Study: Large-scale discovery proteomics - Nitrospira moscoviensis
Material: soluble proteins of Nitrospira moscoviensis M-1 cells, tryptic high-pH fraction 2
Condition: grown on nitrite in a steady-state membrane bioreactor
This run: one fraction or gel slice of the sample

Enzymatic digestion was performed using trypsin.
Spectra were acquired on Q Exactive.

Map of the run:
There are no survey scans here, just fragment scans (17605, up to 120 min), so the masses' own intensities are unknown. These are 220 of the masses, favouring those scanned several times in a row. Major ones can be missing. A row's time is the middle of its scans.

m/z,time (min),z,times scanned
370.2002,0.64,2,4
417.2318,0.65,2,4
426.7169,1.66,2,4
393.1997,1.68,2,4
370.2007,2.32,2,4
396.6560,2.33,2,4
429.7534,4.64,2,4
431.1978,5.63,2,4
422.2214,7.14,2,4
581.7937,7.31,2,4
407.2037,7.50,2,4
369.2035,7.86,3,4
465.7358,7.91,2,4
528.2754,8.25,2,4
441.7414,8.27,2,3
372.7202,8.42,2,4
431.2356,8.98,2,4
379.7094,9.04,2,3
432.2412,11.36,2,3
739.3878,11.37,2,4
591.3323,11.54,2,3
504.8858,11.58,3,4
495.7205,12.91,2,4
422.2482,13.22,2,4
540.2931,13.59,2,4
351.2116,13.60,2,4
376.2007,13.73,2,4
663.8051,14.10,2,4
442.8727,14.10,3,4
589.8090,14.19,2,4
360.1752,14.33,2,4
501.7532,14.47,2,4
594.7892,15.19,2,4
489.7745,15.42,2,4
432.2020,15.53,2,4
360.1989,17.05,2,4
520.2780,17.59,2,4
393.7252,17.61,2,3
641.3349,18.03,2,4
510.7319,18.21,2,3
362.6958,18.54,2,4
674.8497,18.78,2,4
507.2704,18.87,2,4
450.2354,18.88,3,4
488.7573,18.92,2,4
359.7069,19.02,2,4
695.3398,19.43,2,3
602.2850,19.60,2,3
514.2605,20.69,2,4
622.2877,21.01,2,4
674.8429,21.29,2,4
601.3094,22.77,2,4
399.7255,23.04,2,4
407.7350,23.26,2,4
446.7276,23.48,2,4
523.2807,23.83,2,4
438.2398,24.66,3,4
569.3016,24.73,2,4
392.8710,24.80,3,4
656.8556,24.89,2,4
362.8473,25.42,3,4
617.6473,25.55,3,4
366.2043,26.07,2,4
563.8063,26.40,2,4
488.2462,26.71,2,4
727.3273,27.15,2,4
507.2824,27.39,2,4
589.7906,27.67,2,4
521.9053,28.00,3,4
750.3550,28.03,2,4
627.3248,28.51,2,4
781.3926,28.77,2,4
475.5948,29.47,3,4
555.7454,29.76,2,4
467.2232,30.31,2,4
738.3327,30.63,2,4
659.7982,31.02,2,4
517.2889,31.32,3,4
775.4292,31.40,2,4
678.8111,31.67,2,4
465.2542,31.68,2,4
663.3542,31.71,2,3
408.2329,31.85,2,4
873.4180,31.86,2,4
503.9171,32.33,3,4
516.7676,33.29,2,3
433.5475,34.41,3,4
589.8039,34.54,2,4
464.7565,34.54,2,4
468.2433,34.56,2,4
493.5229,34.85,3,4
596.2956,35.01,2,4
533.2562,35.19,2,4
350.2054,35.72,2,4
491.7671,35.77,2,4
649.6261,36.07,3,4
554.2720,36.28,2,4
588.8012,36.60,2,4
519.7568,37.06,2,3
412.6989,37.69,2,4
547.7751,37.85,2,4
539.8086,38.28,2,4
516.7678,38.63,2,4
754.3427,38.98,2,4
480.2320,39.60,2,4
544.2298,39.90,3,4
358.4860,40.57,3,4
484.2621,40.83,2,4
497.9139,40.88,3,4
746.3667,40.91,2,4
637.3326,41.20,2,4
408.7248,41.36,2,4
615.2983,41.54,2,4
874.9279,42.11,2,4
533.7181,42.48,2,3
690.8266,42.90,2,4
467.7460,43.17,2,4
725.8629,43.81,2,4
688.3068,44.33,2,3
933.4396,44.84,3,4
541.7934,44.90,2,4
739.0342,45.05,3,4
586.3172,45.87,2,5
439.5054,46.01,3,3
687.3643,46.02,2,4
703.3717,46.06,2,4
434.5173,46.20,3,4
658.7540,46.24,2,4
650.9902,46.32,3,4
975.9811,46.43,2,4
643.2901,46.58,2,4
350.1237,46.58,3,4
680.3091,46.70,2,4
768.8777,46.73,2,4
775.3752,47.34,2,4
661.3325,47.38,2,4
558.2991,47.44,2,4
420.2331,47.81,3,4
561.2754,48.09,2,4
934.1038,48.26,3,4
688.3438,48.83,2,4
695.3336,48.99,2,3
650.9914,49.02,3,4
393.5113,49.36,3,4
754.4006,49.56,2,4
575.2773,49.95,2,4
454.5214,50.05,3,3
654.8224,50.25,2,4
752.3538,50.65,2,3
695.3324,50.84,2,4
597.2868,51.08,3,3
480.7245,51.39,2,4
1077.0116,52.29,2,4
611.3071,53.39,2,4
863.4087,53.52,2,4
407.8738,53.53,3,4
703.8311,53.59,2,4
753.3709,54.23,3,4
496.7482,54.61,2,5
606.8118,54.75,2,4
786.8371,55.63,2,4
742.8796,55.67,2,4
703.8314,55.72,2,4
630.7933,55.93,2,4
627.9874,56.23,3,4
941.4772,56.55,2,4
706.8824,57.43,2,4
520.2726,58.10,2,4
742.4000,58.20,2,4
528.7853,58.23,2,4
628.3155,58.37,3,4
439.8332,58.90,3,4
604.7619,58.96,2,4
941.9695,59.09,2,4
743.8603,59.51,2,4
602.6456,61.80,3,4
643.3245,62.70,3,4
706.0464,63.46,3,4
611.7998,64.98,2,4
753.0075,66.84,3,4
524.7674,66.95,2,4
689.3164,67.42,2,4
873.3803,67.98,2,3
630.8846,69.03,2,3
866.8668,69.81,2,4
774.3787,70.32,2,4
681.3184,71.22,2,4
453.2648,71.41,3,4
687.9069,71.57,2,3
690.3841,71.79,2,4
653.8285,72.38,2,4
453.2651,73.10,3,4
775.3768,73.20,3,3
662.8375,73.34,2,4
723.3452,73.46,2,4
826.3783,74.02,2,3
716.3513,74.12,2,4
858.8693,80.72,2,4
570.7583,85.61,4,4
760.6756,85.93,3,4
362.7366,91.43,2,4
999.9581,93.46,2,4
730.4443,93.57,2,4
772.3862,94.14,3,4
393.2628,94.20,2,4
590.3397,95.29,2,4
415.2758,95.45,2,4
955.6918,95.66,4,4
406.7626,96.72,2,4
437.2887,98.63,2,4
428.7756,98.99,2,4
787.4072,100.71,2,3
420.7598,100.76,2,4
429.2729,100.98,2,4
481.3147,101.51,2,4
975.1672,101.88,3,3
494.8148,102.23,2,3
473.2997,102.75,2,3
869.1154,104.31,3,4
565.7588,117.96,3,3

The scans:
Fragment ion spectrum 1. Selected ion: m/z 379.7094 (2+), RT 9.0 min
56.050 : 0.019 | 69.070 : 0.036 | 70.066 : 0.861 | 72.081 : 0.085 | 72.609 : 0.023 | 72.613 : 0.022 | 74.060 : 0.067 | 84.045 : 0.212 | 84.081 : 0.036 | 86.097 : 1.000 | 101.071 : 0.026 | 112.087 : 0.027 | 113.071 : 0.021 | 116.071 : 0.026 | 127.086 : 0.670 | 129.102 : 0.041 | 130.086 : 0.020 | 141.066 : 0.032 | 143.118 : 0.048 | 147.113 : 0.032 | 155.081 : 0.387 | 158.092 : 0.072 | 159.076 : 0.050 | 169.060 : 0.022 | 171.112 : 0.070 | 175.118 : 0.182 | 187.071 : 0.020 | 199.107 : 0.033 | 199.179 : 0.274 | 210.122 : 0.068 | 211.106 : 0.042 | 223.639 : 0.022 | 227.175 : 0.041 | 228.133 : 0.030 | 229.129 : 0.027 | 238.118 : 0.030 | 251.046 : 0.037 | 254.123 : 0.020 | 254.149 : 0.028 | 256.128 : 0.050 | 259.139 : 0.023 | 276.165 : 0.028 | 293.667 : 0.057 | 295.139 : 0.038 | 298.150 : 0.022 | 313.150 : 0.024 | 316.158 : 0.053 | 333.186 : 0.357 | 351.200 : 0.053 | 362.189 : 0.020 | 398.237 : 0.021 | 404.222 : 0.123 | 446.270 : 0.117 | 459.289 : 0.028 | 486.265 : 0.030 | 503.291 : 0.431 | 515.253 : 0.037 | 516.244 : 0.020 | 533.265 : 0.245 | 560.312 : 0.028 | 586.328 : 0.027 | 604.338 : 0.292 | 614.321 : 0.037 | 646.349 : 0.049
Fragment assignments: 70.066 = immonium P, 74.060 = immonium T, 86.097 = immonium L/I, 112.087 = immonium R-NH3, 127.086 = a2+, 141.066 = internal TG-H2O, 143.118 = internal GI-CO, 155.081 = b2+, 158.092 = y1-NH3+, 159.076 = internal TG, 171.112 = internal GI, 175.118 = y1+, 199.107 = internal PT, 223.639 = y4++, 228.133 = a3+, 238.118 = b3-H2O+, 256.128 = b3+, 259.139 = y2-NH3+, 276.165 = y2+, 293.667 = y6-H2O++, 295.139 = b4-H2O+, 313.150 = b4+, 316.158 = y3-NH3+, 333.186 = y3+, 351.200 = y7++, 446.270 = y4+, 486.265 = y5-NH3+, 503.291 = y5+, 586.328 = y6-H2O+, 604.338 = y6+
Putative peptide: GPTGIGTR - confident, 99%
From: Probable cytosol aminopeptidase (pepA, A0A0K2G6Y2)

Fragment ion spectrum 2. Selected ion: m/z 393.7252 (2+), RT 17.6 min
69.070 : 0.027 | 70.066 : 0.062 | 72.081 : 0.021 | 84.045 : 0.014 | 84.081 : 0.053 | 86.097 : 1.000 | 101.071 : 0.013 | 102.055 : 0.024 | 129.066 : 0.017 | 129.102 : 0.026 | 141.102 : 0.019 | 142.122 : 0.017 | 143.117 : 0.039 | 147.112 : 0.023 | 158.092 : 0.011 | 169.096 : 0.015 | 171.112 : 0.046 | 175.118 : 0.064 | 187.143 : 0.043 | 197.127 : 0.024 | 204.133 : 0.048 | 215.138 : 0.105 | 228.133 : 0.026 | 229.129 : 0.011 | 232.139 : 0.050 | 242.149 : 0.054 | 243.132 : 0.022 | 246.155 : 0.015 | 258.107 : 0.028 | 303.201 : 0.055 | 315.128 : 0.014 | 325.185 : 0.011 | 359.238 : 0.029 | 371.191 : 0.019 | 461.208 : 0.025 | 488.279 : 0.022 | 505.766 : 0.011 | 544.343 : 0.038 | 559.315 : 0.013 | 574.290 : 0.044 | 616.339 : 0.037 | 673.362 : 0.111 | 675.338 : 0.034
Fragment assignments: 84.045 = immonium E-H2O, 86.097 = immonium L/I, 101.071 = internal GA-CO, 102.055 = immonium E, 129.066 = internal GA, 143.117 = a2+, 158.092 = y1-NH3+, 171.112 = b2+, 175.118 = y1+, 215.138 = internal EI-CO, 228.133 = b3+, 229.129 = y2-NH3+, 243.132 = internal EI, 246.155 = y2+, 258.107 = internal GAE, 315.128 = internal GGAE, 359.238 = y3+, 371.191 = internal GAEI, 488.279 = y4+, 559.315 = y5+, 616.339 = y6+, 673.362 = y7+
Putative peptide: LGGAEIAR - confident, 99%
From: Small ribosomal subunit protein uS3 (rpsC, A0A0K2G9M2)

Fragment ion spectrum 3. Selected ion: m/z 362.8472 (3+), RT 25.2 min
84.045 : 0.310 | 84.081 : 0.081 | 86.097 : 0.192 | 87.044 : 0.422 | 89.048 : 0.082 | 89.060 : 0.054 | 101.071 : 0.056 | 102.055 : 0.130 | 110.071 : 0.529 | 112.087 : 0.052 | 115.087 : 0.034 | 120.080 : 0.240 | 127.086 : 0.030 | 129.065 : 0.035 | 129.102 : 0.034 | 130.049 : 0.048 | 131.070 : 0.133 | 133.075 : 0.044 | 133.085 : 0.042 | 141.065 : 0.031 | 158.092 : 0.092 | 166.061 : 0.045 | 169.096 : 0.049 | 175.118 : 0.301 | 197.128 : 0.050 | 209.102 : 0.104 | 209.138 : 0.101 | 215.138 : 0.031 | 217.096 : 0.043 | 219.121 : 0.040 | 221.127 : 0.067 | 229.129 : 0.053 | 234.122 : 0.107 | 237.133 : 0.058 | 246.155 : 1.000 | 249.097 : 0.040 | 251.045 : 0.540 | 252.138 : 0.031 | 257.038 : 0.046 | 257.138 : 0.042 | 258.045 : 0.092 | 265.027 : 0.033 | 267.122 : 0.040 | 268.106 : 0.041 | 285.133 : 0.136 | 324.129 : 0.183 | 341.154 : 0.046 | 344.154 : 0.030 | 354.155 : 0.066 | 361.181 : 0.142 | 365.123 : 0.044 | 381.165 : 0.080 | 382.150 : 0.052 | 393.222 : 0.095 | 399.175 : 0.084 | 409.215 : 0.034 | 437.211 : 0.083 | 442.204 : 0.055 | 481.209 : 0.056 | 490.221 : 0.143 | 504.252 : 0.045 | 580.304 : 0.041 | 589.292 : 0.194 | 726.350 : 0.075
Fragment assignments: 84.045 = immonium E-H2O, 86.097 = immonium L/I, 101.071 = immonium Q, 102.055 = immonium E, 110.071 = immonium H, 112.087 = immonium R-NH3, 120.080 = immonium F, 158.092 = y1-NH3+, 175.118 = y1+, 209.102 = b2+, 229.129 = y2-NH3+, 246.155 = y2+, 324.129 = b3+, 393.222 = y3+, 409.215 = a4+, 437.211 = b4+, 504.252 = y4-NH3+
Putative peptide: AHDIEQFAR - confident, 99%
From: DUF5615 domain-containing protein (NITMOv2_3591, A0A0K2GGA5)

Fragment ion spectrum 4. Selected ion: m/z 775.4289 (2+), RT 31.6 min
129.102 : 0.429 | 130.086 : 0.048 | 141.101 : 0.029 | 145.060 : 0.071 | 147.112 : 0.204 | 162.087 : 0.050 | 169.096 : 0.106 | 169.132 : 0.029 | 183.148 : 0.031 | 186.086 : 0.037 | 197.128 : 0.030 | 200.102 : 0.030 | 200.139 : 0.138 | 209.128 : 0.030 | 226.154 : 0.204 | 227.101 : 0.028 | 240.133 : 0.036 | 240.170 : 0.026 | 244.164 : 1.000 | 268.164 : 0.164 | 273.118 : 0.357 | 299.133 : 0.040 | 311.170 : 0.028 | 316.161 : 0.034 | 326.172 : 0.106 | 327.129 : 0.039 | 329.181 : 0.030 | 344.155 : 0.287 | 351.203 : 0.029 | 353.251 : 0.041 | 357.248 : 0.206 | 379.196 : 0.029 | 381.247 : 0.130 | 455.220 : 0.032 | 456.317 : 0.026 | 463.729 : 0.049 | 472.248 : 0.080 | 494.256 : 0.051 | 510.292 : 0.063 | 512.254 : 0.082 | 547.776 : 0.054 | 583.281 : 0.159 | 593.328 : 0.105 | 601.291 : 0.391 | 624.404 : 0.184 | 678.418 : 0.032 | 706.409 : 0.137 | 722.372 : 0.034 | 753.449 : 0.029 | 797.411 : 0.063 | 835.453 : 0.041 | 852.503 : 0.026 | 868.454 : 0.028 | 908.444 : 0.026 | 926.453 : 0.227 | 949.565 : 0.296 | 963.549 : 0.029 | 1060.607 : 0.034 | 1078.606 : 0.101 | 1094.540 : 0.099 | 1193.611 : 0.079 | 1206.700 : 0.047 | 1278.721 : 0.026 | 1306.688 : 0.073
Fragment assignments: 129.102 = y1-H2O+, 130.086 = y1-NH3+, 141.101 = internal PA-CO, 145.060 = b2+, 147.112 = y1+, 169.096 = internal PA, 169.132 = internal PV-CO, 186.086 = internal GQ, 197.128 = internal PV, 200.102 = internal QA, 200.139 = internal AK, 226.154 = y2-H2O+, 227.101 = internal EP, 244.164 = y2+, 268.164 = internal PAV, 273.118 = b3+, 311.170 = internal AKE-H2O, 316.161 = a4+, 326.172 = internal EPV, 327.129 = b4-NH3+, 329.181 = internal AKE, 344.155 = b4+, 357.248 = y3+, 381.247 = internal PAVL, 455.220 = b5-NH3+, 456.317 = y4+, 463.729 = b9++, 472.248 = b5+, 494.256 = internal PVEPA, 512.254 = b10++, 547.776 = b11++, 583.281 = b6-H2O+, 593.328 = internal PVEPAV, 601.291 = b6+, 624.404 = y6+, 753.449 = y7+, 797.411 = b8+, 908.444 = b9-H2O+, 926.453 = b9+, 949.565 = y9+, 1060.607 = y10-H2O+, 1078.606 = y10+, 1094.540 = b11+, 1193.611 = b12+, 1206.700 = y11+, 1306.688 = b13+
Putative peptide: SGQAKEPVEPAVLPK - confident, 99%
From: ATP citrate lyase, alpha subunit (aclA, A0A0K2G940)

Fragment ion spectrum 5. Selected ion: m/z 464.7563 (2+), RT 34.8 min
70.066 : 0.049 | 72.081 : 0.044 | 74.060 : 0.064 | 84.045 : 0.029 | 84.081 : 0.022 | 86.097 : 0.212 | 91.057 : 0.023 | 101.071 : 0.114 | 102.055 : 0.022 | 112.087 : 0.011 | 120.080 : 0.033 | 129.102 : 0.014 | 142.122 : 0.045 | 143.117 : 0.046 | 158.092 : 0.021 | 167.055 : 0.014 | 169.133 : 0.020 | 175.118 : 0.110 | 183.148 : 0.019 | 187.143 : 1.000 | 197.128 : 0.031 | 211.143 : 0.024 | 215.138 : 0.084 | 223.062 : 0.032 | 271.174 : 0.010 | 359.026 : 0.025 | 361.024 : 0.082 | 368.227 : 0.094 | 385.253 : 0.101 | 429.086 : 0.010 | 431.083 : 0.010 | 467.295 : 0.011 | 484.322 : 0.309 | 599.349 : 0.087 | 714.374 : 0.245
Fragment assignments: 70.066 = immonium P, 72.081 = immonium V, 74.060 = a1+, 86.097 = immonium L/I, 112.087 = immonium R-NH3, 158.092 = y1-NH3+, 175.118 = y1+, 183.148 = internal PL-CO, 187.143 = a2+, 197.128 = b2-H2O+, 211.143 = internal PL, 215.138 = b2+, 271.174 = y2-NH3+, 368.227 = y3-NH3+, 385.253 = y3+, 467.295 = y4-NH3+, 484.322 = y4+, 599.349 = y5+, 714.374 = y6+
Putative peptide: TIDDVPLR - confident, 99%
From: Phosphoglycerate kinase (pgk, A0A0K2G913)

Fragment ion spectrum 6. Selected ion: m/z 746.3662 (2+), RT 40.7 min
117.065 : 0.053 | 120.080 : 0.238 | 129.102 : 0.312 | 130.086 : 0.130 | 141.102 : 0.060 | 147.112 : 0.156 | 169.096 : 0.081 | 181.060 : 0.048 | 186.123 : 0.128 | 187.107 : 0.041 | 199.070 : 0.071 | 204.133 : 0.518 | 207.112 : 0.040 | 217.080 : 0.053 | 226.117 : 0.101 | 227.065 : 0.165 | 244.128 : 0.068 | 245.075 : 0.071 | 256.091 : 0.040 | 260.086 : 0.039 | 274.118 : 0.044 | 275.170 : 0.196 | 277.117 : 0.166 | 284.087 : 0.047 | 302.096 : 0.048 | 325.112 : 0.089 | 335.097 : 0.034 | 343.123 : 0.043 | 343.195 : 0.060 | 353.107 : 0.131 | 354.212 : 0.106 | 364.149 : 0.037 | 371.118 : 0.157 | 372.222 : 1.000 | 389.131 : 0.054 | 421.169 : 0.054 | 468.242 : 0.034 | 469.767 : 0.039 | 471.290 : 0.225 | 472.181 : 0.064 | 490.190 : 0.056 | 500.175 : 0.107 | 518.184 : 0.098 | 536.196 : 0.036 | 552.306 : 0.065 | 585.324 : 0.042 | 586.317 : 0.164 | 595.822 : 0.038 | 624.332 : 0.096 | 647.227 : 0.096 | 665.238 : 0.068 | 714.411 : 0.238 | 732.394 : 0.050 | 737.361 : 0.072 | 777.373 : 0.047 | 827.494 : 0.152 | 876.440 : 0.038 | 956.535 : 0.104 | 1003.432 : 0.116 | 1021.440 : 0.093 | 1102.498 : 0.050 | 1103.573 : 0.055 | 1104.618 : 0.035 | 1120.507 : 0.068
Fragment assignments: 120.080 = immonium F, 129.102 = y1-H2O+, 130.086 = y1-NH3+, 141.102 = internal PA-CO, 147.112 = y1+, 169.096 = internal PA, 186.123 = y2-H2O+, 187.107 = y2-NH3+, 204.133 = y2+, 217.080 = a2+, 226.117 = internal PAG, 227.065 = b2-H2O+, 244.128 = internal KD, 245.075 = b2+, 260.086 = internal DGS, 275.170 = y3+, 277.117 = internal FE, 284.087 = b3-H2O+, 302.096 = b3+, 343.195 = internal KDV, 354.212 = y4-H2O+, 364.149 = internal SFE, 371.118 = b4-H2O+, 372.222 = y4+, 389.131 = b4+, 421.169 = internal GSFE, 469.767 = y9-H2O++, 471.290 = y5+, 518.184 = b5-H2O+, 536.196 = b5+, 552.306 = y10++, 586.317 = y6+, 595.822 = y11++, 624.332 = y12++, 647.227 = b6-H2O+, 665.238 = b6+, 714.411 = y7+, 737.361 = prec-H2O++, 827.494 = y8+, 956.535 = y9+, 1003.432 = b9-H2O+, 1021.440 = b9+, 1102.498 = b10-H2O+, 1120.507 = b10+
Putative peptide: EDGSFEIKDVPAGK - confident, 99%
From: Rhamnogalacturonan lyase domain-containing protein (NITMOv2_3655, A0A0K2GHF5)

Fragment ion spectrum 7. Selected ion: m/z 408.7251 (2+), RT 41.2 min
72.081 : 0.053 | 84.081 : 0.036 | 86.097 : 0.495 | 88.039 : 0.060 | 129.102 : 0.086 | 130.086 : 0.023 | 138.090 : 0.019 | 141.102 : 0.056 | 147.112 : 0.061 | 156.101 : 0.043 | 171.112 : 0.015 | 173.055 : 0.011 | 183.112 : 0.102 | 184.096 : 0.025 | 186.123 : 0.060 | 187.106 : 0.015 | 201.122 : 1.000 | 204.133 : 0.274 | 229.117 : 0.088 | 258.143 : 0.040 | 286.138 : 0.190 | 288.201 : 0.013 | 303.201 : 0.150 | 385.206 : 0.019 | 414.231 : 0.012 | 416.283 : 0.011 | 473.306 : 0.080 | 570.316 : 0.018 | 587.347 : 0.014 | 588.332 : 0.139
Fragment assignments: 72.081 = immonium V, 84.081 = immonium K-NH3, 86.097 = immonium L/I, 88.039 = a1+, 129.102 = y1-H2O+, 130.086 = y1-NH3+, 147.112 = y1+, 171.112 = internal GL, 173.055 = internal DG, 186.123 = y2-H2O+, 187.106 = y2-NH3+, 201.122 = a2+, 204.133 = y2+, 229.117 = b2+, 286.138 = internal LDG, 303.201 = y3+, 385.206 = internal DGLV, 416.283 = y4+, 473.306 = y5+, 570.316 = y6-H2O+, 588.332 = y6+
Putative peptide: DLDGLVGK - confident, 99%
From: Small ribosomal subunit protein bS1 (rpsA, A0A0K2G782)

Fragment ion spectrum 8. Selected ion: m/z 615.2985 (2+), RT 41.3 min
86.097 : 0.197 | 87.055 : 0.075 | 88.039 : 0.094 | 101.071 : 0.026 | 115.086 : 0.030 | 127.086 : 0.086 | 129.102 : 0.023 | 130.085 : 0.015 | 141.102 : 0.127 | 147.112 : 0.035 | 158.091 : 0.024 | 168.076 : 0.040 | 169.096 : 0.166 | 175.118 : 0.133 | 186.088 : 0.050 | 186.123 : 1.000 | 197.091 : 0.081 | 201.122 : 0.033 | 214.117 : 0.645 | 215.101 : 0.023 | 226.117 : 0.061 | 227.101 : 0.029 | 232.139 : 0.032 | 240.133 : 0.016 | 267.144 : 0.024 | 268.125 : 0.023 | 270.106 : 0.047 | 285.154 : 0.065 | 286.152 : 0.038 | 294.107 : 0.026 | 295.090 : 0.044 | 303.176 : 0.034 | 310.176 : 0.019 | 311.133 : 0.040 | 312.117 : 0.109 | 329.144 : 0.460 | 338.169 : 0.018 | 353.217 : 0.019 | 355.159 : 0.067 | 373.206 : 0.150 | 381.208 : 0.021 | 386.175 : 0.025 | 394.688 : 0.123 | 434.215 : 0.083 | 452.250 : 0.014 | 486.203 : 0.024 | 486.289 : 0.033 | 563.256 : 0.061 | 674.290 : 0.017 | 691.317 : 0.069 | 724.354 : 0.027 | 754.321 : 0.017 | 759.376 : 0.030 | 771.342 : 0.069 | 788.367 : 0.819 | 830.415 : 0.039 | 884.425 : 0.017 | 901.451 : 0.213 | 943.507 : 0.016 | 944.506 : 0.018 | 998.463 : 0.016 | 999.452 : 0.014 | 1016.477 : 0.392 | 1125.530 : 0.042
Fragment assignments: 86.097 = immonium L/I, 87.055 = a1+, 88.039 = immonium D, 101.071 = immonium Q, 158.091 = y1-NH3+, 175.118 = y1+, 186.123 = a2+, 197.091 = b2-NH3+, 214.117 = b2+, 215.101 = internal VD, 226.117 = internal PQ, 286.152 = y2-NH3+, 303.176 = y2+, 311.133 = b3-H2O+, 312.117 = b3-NH3+, 329.144 = b3+, 355.159 = internal PQE, 386.175 = y6-NH3++, 394.688 = y6++, 434.215 = y3+, 486.203 = internal PQEM, 563.256 = y4+, 674.290 = y5-NH3+, 691.317 = y5+, 771.342 = y6-NH3+, 788.367 = y6+, 884.425 = y7-NH3+, 901.451 = y7+, 998.463 = y8-H2O+, 999.452 = y8-NH3+, 1016.477 = y8+
Putative peptide: NVDLPQEMQR - confident, 99%
From: Protein QmcA (NITMOv2_0375, A0A0K2G754)

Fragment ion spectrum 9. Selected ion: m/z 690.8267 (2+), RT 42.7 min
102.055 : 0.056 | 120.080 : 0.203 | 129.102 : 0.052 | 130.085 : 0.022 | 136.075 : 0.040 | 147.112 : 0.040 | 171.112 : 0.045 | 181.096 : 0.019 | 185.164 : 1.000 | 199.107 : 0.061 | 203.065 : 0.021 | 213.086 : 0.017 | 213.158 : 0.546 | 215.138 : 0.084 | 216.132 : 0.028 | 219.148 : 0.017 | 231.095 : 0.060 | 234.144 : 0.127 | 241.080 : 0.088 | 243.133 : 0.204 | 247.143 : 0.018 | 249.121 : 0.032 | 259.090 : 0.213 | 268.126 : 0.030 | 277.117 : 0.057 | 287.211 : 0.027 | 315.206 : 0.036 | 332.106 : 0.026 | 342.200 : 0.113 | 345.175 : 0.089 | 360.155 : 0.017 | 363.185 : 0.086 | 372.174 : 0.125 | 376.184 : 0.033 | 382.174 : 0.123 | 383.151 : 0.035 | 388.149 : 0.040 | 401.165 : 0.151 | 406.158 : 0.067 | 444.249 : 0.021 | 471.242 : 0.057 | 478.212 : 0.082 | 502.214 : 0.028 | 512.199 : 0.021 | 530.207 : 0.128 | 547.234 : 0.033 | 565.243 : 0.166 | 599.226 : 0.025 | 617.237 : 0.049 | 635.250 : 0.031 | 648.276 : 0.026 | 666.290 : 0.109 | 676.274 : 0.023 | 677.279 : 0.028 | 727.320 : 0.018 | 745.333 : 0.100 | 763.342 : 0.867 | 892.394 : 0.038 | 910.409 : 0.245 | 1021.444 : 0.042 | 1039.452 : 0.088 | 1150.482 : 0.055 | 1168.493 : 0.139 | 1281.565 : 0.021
Fragment assignments: 102.055 = immonium E, 120.080 = immonium F, 129.102 = y1-H2O+, 130.085 = y1-NH3+, 147.112 = y1+, 171.112 = internal PT-CO, 181.096 = internal PT-H2O, 185.164 = a2+, 199.107 = internal PT, 203.065 = internal SD, 213.158 = b2+, 215.138 = internal LE-CO, 216.132 = y2-H2O+, 231.095 = internal EE-CO, 234.144 = y2+, 241.080 = internal EE-H2O, 243.133 = internal LE, 249.121 = internal EF-CO, 259.090 = internal EE, 277.117 = internal EF, 332.106 = internal SDE, 342.200 = b3+, 345.175 = y3-H2O+, 363.185 = y3+, 372.174 = internal LEE, 382.174 = y7++, 388.149 = internal EEF-H2O, 401.165 = internal PTSD, 406.158 = internal EEF, 471.242 = b4+, 478.212 = y4+, 530.207 = internal PTSDE, 547.234 = y5-H2O+, 565.243 = y5+, 617.237 = internal PTSDES, 648.276 = y6-H2O+, 666.290 = y6+, 745.333 = y7-H2O+, 763.342 = y7+, 892.394 = y8-H2O+, 910.409 = y8+, 1021.444 = y9-H2O+, 1039.452 = y9+, 1150.482 = y10-H2O+, 1168.493 = y10+, 1281.565 = y11+
Putative peptide: VLEEFPTSDESK - confident, 99%
From: Putative Tol-Pal system protein YbgF (NITMOv2_3693, A0A0K2GGJ8)

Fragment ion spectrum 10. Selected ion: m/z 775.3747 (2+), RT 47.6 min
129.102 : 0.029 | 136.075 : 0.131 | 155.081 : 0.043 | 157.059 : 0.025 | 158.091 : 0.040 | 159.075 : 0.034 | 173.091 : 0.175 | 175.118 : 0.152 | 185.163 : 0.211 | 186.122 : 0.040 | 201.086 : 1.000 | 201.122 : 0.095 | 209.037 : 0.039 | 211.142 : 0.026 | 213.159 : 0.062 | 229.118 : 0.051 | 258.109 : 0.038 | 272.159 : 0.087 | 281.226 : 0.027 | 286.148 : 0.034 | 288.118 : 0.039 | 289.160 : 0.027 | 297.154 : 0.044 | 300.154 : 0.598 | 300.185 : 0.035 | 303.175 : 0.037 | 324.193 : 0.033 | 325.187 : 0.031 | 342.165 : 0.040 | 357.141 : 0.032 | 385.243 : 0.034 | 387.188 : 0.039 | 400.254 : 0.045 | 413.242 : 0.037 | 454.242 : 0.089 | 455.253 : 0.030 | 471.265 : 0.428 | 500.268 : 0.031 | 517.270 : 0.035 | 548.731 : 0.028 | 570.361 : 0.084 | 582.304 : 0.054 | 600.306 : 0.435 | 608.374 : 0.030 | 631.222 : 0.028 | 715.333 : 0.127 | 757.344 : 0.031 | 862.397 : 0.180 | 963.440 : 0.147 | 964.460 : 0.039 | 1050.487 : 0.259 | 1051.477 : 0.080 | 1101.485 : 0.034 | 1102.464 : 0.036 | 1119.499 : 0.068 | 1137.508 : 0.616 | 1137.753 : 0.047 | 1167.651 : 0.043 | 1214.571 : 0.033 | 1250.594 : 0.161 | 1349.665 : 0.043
Fragment assignments: 158.091 = y1-NH3+, 173.091 = a2+, 175.118 = y1+, 185.163 = internal VI-CO, 201.086 = b2+, 201.122 = internal IS, 213.159 = internal VI, 229.118 = internal EV, 272.159 = a3+, 286.148 = y2-NH3+, 297.154 = internal PAQ, 300.154 = b3+, 303.175 = y2+, 385.243 = a4+, 413.242 = b4+, 454.242 = y4-NH3+, 471.265 = y4+, 500.268 = b5+, 600.306 = y5+, 715.333 = y6+, 862.397 = y7+, 963.440 = y8+, 1050.487 = y9+, 1119.499 = y10-H2O+, 1137.508 = y10+, 1250.594 = y11+, 1349.665 = y12+
Putative peptide: AEVISSTFDEPAQR - confident, 99%
From: Transcription termination factor Rho (rho, A0A0K2G8R5)

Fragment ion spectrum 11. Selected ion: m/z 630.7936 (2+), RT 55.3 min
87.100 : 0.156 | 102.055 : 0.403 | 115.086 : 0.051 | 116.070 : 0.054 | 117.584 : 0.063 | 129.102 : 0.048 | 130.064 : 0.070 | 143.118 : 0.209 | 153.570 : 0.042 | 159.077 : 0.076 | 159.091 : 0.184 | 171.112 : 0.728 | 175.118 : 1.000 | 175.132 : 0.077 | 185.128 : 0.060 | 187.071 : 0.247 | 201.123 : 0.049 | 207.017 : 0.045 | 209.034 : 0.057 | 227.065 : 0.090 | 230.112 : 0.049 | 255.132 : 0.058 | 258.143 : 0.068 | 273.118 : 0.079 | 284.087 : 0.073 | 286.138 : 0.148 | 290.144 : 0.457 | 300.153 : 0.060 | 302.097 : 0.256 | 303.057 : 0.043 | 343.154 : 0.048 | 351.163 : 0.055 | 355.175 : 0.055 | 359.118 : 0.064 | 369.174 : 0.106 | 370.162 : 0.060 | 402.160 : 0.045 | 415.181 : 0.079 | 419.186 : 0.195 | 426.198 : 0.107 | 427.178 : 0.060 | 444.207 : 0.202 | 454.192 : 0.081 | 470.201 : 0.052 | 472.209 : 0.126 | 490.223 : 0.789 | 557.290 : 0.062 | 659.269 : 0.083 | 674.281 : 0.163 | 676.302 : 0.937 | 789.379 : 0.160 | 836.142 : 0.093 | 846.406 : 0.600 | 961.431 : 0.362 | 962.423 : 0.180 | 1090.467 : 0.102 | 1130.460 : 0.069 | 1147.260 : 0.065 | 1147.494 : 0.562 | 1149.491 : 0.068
Fragment assignments: 102.055 = immonium E, 143.118 = a2+, 159.077 = internal GE-CO, 159.091 = immonium W, 171.112 = b2+, 175.118 = y1+, 187.071 = internal GE, 273.118 = y2-NH3+, 284.087 = internal GED-H2O, 286.138 = internal DGL, 290.144 = y2+, 300.153 = b3+, 302.097 = internal GED, 359.118 = internal GEDG, 402.160 = y3-NH3+, 415.181 = b4+, 419.186 = y3+, 454.192 = b5-H2O+, 472.209 = y4-H2O+, 490.223 = y4+, 659.269 = y5-NH3+, 676.302 = y5+, 789.379 = y6+, 846.406 = y7+, 961.431 = y8+, 1090.467 = y9+, 1130.460 = y10-NH3+, 1147.494 = y10+
Putative peptide: IGEDGLWAEDR - confident, 99%
From: Putative Nitrite oxidoreductase, beta subunit (NITMOv2_4533, A0A0K2GJX9)

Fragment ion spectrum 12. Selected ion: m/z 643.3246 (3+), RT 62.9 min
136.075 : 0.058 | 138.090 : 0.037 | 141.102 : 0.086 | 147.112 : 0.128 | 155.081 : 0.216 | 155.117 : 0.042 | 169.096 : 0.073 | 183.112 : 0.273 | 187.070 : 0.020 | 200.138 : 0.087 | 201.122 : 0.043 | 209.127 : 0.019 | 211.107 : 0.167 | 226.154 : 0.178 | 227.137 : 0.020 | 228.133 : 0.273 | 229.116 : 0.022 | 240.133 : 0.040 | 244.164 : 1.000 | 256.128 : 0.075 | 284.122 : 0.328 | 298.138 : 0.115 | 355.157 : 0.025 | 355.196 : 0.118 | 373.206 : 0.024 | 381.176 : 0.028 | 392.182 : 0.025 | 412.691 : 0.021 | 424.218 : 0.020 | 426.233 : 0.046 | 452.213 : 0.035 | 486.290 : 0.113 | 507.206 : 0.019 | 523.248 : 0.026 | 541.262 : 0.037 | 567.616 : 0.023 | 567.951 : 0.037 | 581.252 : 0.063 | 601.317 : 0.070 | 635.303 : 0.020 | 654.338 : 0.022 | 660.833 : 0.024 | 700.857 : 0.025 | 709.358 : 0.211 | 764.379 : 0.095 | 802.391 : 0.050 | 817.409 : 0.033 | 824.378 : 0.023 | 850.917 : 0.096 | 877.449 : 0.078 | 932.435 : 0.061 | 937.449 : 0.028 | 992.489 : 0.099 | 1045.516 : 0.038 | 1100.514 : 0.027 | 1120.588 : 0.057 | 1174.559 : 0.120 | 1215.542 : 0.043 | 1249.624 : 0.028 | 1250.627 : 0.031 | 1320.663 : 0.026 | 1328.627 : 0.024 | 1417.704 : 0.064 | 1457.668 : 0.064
Fragment assignments: 136.075 = immonium Y, 141.102 = internal PA-CO, 147.112 = y1+, 155.081 = internal PG, 169.096 = internal PA, 187.070 = internal GE, 200.138 = a2+, 201.122 = internal DL-CO, 211.107 = b2-NH3+, 226.154 = y2-H2O+, 227.137 = y2-NH3+, 228.133 = b2+, 229.116 = internal DL, 244.164 = y2+, 284.122 = internal PGE, 298.138 = internal EPA, 355.157 = internal GEPA, 355.196 = y3-H2O+, 373.206 = y3+, 381.176 = internal PGEP, 392.182 = internal DLY, 426.233 = internal PAEK, 452.213 = internal PGEPA, 486.290 = y4+, 507.206 = internal DLYD, 541.262 = internal PAEKD, 567.616 = y15+++, 567.951 = y15+++ 13C, 581.252 = internal PGEPAE, 601.317 = y5+, 654.338 = internal PAEKDL, 660.833 = y11++, 709.358 = y12++, 764.379 = y6+, 802.391 = y14++, 850.917 = y15++, 992.489 = y8+, 1120.588 = y9+, 1249.624 = y10+, 1250.627 = y10+ 13C, 1320.663 = y11+, 1417.704 = y12+
Putative peptide: INPGEPAEKDLYDLEPK - confident, 99%
From: Glutamine synthetase (glnA, A0A0K2G9R8)

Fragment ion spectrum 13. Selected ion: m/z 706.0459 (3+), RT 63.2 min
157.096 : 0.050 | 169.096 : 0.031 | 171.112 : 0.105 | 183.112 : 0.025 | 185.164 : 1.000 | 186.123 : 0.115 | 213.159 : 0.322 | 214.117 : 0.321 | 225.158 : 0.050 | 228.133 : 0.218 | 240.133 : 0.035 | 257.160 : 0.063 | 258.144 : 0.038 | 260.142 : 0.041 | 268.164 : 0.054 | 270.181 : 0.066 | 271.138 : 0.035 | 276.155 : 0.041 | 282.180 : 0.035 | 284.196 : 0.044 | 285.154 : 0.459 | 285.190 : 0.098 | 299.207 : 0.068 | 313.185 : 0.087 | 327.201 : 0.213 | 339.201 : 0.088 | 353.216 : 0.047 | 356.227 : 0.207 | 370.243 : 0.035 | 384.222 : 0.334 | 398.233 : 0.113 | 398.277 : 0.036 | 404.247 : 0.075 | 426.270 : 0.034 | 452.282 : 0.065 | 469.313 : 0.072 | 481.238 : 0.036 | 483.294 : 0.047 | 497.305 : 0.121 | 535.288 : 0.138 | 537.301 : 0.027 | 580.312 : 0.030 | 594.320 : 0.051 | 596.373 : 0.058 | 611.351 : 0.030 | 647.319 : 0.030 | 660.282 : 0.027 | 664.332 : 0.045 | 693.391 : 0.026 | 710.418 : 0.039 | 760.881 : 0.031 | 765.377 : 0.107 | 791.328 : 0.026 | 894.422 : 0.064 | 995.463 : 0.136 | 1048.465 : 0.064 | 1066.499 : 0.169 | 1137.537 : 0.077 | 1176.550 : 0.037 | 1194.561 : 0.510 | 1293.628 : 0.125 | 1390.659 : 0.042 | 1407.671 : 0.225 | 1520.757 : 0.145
Fragment assignments: 157.096 = internal VG, 171.112 = internal VA, 185.164 = a2+, 186.123 = internal NV-CO, 213.159 = b2+, 214.117 = internal NV, 228.133 = internal IN, 258.144 = y2-H2O+, 260.142 = internal MK, 270.181 = b3+, 271.138 = internal NVG, 276.155 = y2+, 284.196 = internal AVI, 285.154 = internal GGVA, 299.207 = a4+, 313.185 = internal VGGV, 327.201 = b4+, 384.222 = internal INVG, 398.277 = a5+, 404.247 = y3+, 426.270 = b5+, 469.313 = a6+, 497.305 = b6+, 535.288 = y4+, 596.373 = b7+, 647.319 = y12++, 664.332 = y5+, 760.881 = y14++, 765.377 = y6+, 894.422 = y7+, 995.463 = y8+, 1066.499 = y9+, 1137.537 = y10+, 1176.550 = y11-H2O+, 1194.561 = y11+, 1293.628 = y12+, 1407.671 = y13+, 1520.757 = y14+
Putative peptide: IVGGVAVINVGAATETEMKEK - confident, 99%
From: Chaperonin GroEL (groEL, A0A0K2G9S5)

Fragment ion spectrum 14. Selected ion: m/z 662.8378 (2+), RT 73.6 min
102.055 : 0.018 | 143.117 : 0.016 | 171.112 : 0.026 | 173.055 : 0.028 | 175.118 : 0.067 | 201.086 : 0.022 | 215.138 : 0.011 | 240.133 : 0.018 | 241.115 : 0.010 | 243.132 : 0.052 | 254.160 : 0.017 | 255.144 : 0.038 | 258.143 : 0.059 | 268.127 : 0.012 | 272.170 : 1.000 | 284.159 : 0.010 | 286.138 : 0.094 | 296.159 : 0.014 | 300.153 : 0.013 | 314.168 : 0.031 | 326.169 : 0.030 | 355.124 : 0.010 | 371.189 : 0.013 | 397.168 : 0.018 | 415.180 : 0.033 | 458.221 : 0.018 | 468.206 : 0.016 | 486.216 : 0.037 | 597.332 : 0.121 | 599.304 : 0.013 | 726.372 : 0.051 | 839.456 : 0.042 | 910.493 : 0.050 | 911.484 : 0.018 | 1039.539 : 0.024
Fragment assignments: 102.055 = immonium E, 143.117 = internal GL-CO, 171.112 = internal GL, 173.055 = b2+, 175.118 = y1+, 201.086 = internal EA, 215.138 = internal LE-CO, 243.132 = internal LE, 254.160 = y2-H2O+, 255.144 = y2-NH3+, 258.143 = a3+, 268.127 = b3-H2O+, 272.170 = y2+, 286.138 = b3+, 296.159 = internal LEA-H2O, 300.153 = internal GLE, 314.168 = internal LEA, 326.169 = internal PLD, 371.189 = internal GLEA, 397.168 = b4-H2O+, 415.180 = b4+, 458.221 = a5+, 468.206 = b5-H2O+, 486.216 = b5+, 597.332 = y5+, 599.304 = b6+, 726.372 = y6+, 839.456 = y7+, 910.493 = y8+, 1039.539 = y9+
Putative peptide: DGLEALEPLDPR - confident, 99%
From: Putative Deoxyhypusine synthase (NITMOv2_4302, A0A0K2GII3)

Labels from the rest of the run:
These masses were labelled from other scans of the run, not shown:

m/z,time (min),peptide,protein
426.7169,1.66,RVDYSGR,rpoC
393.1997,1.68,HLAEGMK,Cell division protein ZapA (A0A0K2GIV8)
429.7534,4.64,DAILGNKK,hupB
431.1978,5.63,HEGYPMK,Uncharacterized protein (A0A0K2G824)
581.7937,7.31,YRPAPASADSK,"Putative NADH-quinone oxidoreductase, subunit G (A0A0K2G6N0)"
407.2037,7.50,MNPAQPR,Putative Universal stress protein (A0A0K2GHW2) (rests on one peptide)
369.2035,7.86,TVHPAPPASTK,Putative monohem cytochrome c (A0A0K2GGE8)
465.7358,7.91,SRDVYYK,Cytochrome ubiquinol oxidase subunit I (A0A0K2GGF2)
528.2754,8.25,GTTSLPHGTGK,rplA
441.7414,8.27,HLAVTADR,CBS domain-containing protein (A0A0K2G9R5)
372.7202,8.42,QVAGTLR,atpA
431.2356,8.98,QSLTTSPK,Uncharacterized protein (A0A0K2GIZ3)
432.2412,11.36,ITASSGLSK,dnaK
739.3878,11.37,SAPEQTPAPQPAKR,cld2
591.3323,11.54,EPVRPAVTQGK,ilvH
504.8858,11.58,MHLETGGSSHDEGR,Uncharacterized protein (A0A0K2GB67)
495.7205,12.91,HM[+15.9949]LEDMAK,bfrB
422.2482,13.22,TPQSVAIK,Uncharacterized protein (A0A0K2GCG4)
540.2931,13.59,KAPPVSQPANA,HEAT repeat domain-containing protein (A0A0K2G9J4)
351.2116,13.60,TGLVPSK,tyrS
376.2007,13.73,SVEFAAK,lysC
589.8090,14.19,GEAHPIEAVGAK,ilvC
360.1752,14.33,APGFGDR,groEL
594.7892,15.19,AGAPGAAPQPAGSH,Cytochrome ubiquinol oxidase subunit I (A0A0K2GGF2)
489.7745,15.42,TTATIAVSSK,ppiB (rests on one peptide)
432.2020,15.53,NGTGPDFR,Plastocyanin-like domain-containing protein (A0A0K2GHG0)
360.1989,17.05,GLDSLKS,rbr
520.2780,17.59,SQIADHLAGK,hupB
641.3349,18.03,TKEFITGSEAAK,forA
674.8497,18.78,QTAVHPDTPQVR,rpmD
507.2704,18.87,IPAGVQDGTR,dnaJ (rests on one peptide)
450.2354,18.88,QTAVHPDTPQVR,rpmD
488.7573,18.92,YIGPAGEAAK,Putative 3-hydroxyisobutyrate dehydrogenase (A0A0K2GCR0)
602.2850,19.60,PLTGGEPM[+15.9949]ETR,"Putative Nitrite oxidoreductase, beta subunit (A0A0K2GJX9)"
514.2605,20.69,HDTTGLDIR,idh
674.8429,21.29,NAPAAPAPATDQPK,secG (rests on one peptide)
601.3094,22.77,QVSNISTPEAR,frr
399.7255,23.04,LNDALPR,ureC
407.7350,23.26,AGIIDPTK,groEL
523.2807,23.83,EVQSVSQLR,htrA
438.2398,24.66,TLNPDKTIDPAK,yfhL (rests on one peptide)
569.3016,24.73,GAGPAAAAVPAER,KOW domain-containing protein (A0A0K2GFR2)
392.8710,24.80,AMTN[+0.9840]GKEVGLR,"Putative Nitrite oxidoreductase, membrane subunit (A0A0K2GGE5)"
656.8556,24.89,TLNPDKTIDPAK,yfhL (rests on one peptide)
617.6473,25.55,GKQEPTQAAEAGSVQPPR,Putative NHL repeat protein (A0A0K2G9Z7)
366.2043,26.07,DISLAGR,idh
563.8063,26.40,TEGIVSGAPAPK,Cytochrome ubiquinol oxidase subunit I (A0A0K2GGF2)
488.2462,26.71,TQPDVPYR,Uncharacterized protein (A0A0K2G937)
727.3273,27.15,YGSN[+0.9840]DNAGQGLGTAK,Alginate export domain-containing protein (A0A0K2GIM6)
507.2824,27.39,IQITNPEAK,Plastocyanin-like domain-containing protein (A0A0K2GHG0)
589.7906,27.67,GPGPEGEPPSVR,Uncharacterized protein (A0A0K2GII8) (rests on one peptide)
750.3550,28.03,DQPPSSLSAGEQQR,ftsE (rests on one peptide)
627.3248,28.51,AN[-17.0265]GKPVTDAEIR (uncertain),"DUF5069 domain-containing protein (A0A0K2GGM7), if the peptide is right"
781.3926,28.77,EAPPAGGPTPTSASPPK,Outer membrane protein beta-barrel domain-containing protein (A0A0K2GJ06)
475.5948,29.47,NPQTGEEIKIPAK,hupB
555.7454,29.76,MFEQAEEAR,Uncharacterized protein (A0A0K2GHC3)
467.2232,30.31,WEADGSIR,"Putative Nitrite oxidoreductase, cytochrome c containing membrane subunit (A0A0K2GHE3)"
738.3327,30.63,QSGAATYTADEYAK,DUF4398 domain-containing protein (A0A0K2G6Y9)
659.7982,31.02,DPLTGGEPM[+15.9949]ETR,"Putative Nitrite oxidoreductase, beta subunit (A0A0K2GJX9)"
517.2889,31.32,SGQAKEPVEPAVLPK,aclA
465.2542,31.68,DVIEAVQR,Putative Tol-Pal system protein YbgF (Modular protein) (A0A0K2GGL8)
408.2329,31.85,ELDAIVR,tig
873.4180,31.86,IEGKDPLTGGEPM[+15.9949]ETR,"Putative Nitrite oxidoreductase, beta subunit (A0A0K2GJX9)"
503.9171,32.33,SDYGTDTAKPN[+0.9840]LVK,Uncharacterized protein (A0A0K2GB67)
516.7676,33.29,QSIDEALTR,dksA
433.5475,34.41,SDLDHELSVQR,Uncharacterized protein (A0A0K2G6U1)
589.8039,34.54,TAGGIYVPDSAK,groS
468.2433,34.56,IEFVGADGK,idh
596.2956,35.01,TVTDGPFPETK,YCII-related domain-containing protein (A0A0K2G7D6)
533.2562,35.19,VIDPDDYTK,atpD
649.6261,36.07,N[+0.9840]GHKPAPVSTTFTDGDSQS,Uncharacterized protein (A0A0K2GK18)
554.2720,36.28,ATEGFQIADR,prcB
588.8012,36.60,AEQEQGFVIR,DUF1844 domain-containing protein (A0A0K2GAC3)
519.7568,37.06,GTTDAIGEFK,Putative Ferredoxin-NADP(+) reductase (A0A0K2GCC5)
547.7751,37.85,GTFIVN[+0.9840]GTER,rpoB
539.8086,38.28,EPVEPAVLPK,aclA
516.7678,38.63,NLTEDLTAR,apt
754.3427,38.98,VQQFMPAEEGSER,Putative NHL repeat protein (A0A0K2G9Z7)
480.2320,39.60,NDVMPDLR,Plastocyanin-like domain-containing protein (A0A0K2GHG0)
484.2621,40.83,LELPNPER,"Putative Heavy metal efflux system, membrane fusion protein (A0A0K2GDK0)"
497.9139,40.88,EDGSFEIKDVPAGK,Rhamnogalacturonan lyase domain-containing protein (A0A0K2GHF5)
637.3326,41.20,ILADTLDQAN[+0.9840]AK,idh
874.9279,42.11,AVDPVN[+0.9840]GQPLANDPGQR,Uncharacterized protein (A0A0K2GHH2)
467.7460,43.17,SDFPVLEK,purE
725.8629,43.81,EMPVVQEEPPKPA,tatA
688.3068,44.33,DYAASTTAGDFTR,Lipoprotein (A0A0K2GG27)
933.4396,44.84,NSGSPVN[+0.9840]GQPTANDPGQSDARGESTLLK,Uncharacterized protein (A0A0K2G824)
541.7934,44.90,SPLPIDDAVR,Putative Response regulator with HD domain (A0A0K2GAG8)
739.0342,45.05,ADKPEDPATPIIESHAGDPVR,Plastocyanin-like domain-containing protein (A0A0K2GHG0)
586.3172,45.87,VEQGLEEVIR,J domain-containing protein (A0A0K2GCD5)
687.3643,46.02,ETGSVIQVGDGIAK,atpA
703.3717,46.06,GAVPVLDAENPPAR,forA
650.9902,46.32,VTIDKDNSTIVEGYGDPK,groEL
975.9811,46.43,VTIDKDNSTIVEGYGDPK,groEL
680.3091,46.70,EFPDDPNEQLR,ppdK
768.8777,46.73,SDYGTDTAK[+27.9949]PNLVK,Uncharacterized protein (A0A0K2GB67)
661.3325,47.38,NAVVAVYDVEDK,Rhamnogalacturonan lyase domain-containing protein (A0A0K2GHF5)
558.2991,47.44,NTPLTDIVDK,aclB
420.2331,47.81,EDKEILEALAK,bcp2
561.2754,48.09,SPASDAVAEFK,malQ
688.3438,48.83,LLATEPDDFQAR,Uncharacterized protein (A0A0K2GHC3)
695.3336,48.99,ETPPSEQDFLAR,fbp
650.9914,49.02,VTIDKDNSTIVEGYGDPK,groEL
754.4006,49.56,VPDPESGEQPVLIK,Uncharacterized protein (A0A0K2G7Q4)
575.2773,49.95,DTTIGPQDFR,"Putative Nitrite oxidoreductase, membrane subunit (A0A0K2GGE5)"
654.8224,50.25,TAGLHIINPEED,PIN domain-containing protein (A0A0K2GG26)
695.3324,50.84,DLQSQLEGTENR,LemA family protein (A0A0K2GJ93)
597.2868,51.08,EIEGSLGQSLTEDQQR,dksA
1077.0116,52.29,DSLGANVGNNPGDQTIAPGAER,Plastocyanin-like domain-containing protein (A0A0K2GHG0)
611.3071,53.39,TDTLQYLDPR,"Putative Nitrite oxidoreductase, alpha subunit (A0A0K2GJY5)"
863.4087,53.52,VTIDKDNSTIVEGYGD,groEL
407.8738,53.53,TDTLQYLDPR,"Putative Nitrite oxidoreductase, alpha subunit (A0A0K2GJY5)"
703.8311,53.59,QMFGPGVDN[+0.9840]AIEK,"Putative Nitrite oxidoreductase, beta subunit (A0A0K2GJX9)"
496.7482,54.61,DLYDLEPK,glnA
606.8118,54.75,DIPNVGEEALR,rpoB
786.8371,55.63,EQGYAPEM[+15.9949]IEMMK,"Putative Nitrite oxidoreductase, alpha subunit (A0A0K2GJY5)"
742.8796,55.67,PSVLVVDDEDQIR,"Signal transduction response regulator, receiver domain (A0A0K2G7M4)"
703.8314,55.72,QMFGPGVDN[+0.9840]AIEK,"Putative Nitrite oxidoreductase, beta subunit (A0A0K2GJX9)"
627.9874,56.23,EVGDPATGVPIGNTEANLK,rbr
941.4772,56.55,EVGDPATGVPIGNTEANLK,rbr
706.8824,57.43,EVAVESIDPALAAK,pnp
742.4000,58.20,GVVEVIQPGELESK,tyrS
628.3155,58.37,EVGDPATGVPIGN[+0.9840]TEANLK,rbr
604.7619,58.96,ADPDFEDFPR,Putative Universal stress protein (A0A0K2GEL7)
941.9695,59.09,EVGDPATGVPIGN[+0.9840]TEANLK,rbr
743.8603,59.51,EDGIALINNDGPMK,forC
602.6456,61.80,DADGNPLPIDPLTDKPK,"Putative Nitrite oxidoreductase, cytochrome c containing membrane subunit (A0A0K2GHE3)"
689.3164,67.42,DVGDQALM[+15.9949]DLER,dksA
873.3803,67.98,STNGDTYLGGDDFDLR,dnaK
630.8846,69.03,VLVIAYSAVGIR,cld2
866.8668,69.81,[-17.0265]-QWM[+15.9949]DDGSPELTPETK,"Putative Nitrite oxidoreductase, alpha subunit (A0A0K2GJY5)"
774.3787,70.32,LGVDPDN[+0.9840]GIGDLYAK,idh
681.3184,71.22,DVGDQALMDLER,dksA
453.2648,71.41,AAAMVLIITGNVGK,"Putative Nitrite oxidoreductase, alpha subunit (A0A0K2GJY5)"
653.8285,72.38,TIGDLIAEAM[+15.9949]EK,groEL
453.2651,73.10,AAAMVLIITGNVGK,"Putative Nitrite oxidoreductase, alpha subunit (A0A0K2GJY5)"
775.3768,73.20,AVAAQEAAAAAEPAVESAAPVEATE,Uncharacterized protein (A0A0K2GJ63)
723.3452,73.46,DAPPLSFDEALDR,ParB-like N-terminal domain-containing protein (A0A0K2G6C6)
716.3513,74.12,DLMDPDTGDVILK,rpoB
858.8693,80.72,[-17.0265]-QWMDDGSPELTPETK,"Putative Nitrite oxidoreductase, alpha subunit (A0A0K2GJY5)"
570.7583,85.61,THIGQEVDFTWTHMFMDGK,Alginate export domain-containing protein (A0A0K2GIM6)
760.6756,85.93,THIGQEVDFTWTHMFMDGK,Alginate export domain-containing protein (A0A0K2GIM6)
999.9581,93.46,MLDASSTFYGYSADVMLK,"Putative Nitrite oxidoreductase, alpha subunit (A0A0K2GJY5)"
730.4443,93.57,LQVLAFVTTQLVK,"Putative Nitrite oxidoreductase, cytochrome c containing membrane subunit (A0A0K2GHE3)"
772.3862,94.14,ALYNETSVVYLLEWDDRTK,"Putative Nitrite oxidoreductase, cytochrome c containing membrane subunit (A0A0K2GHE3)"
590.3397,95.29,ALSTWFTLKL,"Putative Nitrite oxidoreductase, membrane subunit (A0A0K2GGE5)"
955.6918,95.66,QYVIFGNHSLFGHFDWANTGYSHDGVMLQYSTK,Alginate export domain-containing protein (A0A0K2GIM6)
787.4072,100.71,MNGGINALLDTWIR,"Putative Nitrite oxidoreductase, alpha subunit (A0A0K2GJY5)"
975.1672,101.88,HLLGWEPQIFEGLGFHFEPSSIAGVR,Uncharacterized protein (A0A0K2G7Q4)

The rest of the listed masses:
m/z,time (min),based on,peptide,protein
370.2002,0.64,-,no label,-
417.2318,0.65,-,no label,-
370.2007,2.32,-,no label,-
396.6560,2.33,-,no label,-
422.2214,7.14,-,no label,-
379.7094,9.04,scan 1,GPTGIGTR,pepA
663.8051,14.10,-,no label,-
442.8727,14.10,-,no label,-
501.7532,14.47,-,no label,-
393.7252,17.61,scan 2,LGGAEIAR,rpsC
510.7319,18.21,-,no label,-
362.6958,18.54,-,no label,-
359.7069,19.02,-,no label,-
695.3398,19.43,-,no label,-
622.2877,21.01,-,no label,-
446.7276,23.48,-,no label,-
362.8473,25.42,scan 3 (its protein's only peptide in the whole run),AHDIEQFAR,DUF5615 domain-containing protein (A0A0K2GGA5) (rests on one peptide)
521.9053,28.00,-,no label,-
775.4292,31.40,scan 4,SGQAKEPVEPAVLPK,aclA
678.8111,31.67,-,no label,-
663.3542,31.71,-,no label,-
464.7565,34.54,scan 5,TIDDVPLR,pgk
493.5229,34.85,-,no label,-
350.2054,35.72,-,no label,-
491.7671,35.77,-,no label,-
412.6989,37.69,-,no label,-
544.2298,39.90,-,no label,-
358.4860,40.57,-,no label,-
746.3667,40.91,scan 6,EDGSFEIKDVPAGK,Rhamnogalacturonan lyase domain-containing protein (A0A0K2GHF5)
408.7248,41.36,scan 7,DLDGLVGK,rpsA
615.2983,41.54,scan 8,NVDLPQEMQR,Protein QmcA (A0A0K2G754)
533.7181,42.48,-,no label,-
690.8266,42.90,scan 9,VLEEFPTSDESK,Putative Tol-Pal system protein YbgF (A0A0K2GGJ8)
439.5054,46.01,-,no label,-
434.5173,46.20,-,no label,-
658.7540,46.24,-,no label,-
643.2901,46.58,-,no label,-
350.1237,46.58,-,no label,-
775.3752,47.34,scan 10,AEVISSTFDEPAQR,rho
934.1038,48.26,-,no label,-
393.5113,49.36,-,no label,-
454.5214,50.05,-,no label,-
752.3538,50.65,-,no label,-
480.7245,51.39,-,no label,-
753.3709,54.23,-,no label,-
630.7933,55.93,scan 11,IGEDGLWAEDR,"Putative Nitrite oxidoreductase, beta subunit (A0A0K2GJX9)"
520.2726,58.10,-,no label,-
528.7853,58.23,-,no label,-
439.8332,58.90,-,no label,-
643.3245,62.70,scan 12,INPGEPAEKDLYDLEPK,glnA
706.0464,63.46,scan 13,IVGGVAVINVGAATETEMKEK,groEL
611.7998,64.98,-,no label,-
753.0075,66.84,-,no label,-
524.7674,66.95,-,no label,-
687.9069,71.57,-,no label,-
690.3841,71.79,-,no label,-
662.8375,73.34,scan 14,DGLEALEPLDPR,Putative Deoxyhypusine synthase (A0A0K2GII3)
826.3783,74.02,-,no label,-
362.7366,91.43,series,"probably an ethoxylated polymer, in a series with steps of C2H4O",-
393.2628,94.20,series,"probably an ethoxylated polymer, in a series with steps of C2H4O",-
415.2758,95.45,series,"probably an ethoxylated polymer, in a series with steps of C2H4O",-
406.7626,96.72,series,"probably an ethoxylated polymer, in a series with steps of C2H4O",-
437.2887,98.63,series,"probably an ethoxylated polymer, in a series with steps of C2H4O",-
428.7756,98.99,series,"probably an ethoxylated polymer, in a series with steps of C2H4O",-
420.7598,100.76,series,"probably an ethoxylated polymer, in a series with steps of C2H4O",-
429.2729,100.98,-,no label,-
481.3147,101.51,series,"probably an ethoxylated polymer, in a series with steps of C2H4O",-
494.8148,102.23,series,"probably an ethoxylated polymer, in a series with steps of C2H4O",-
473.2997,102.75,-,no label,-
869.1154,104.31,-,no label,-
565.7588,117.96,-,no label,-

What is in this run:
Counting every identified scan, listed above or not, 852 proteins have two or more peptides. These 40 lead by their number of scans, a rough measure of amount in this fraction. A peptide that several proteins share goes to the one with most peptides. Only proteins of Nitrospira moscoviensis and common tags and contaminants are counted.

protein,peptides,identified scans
"Putative Nitrite oxidoreductase, alpha subunit (NITMOv2_4538, A0A0K2GJY5)",37,191
"Chaperonin GroEL (groEL, A0A0K2G9S5)",50,190
"Plastocyanin-like domain-containing protein (NITMOv2_3660, A0A0K2GHG0)",33,109
"Putative Nitrite oxidoreductase, beta subunit (NITMOv2_4533, A0A0K2GJX9)",22,109
"Putative Nitrite oxidoreductase, cytochrome c containing membrane subunit (NITMOv2_3640, A0A0K2GHE3)",20,92
"Putative Nitrite oxidoreductase, membrane subunit (NITMOv2_3624, A0A0K2GGE5)",13,73
"DNA-directed RNA polymerase subunit beta' (rpoC, A0A0K2G9J9)",30,68
"Alginate export domain-containing protein (NITMOv2_4425, A0A0K2GIM6)",12,59
"Glutamine synthetase (glnA, A0A0K2G9R8)",17,58
"DNA-directed RNA polymerase subunit beta (rpoB, A0A0K2GAJ6)",28,56
"OmpA-like domain-containing protein (NITMOv2_2507, A0A0K2GD97)",21,54
"Chaperone protein DnaK (dnaK, A0A0K2GDF1)",22,48
"Isocitrate dehydrogenase [NADP] (idh, A0A0K2G8E9)",21,47
"Uncharacterized protein (NITMOv2_1768, A0A0K2GB67)",9,47
"Co-chaperonin GroES (groS, A0A0K2GAU8)",7,47
"Putative RNA-binding protein RbpA (rbpA, A0A0K2GGK5)",5,37
"Aconitate hydratase A (acnA, A0A0K2G845)",12,35
"Polyribonucleotide nucleotidyltransferase (pnp, A0A0K2GJQ2)",13,32
"Peroxiredoxin (bcp2, A0A0K2GIB3)",9,31
"Putative NHL repeat protein (NITMOv2_1342, A0A0K2G9Z7)",8,28
"Rubrerythrin (rbr, A0A0K2GJA4)",7,28
"DnaK suppressor protein (Modular protein) (dksA, A0A0K2G9N8)",4,28
"Trigger factor (tig, A0A0K2G6S9)",10,27
"Cysteine desulfurase IscS (iscS, A0A0K2GIC1)",10,27
"Putative monohem cytochrome c (NITMOv2_3641, A0A0K2GGE8)",6,27
"Small ribosomal subunit protein bS1 (rpsA, A0A0K2G782)",12,26
"ATP citrate lyase, alpha subunit (aclA, A0A0K2G940)",10,25
"Cytochrome ubiquinol oxidase subunit I (NITMOv2_3643, A0A0K2GGF2)",5,25
"Uncharacterized protein (NITMOv2_0568, A0A0K2G824)",8,24
"Uncharacterized protein (NITMOv2_3620, A0A0K2GHC3)",7,24
"Transcriptional regulator, LuxR family (NITMOv2_4457, A0A0K2GIR6)",3,24
"Putative Ferredoxin-NADP(+) reductase (NITMOv2_2087, A0A0K2GCC5)",11,23
"Viral histone-like protein (hupB, A0A0K2GIF8)",11,23
"ATP synthase subunit beta (atpD, A0A0K2G7Z8)",9,22
"Uncharacterized protein (NITMOv2_4574, A0A0K2GK18)",5,22
"Multifunctional fusion protein (rplJL, A0A0K2G9H7)",8,21
"Pyruvate:ferredoxin oxidoreductase alpha subunit (forA, A0A0K2G835)",7,21
"Translation initiation factor IF-2 (infB, A0A0K2GJQ7)",9,20
"Uncharacterized protein (NITMOv2_4475, A0A0K2GIZ3)",8,20
"Putative NADH-quinone oxidoreductase, subunit G (NITMOv2_0163, A0A0K2G6N0)",10,19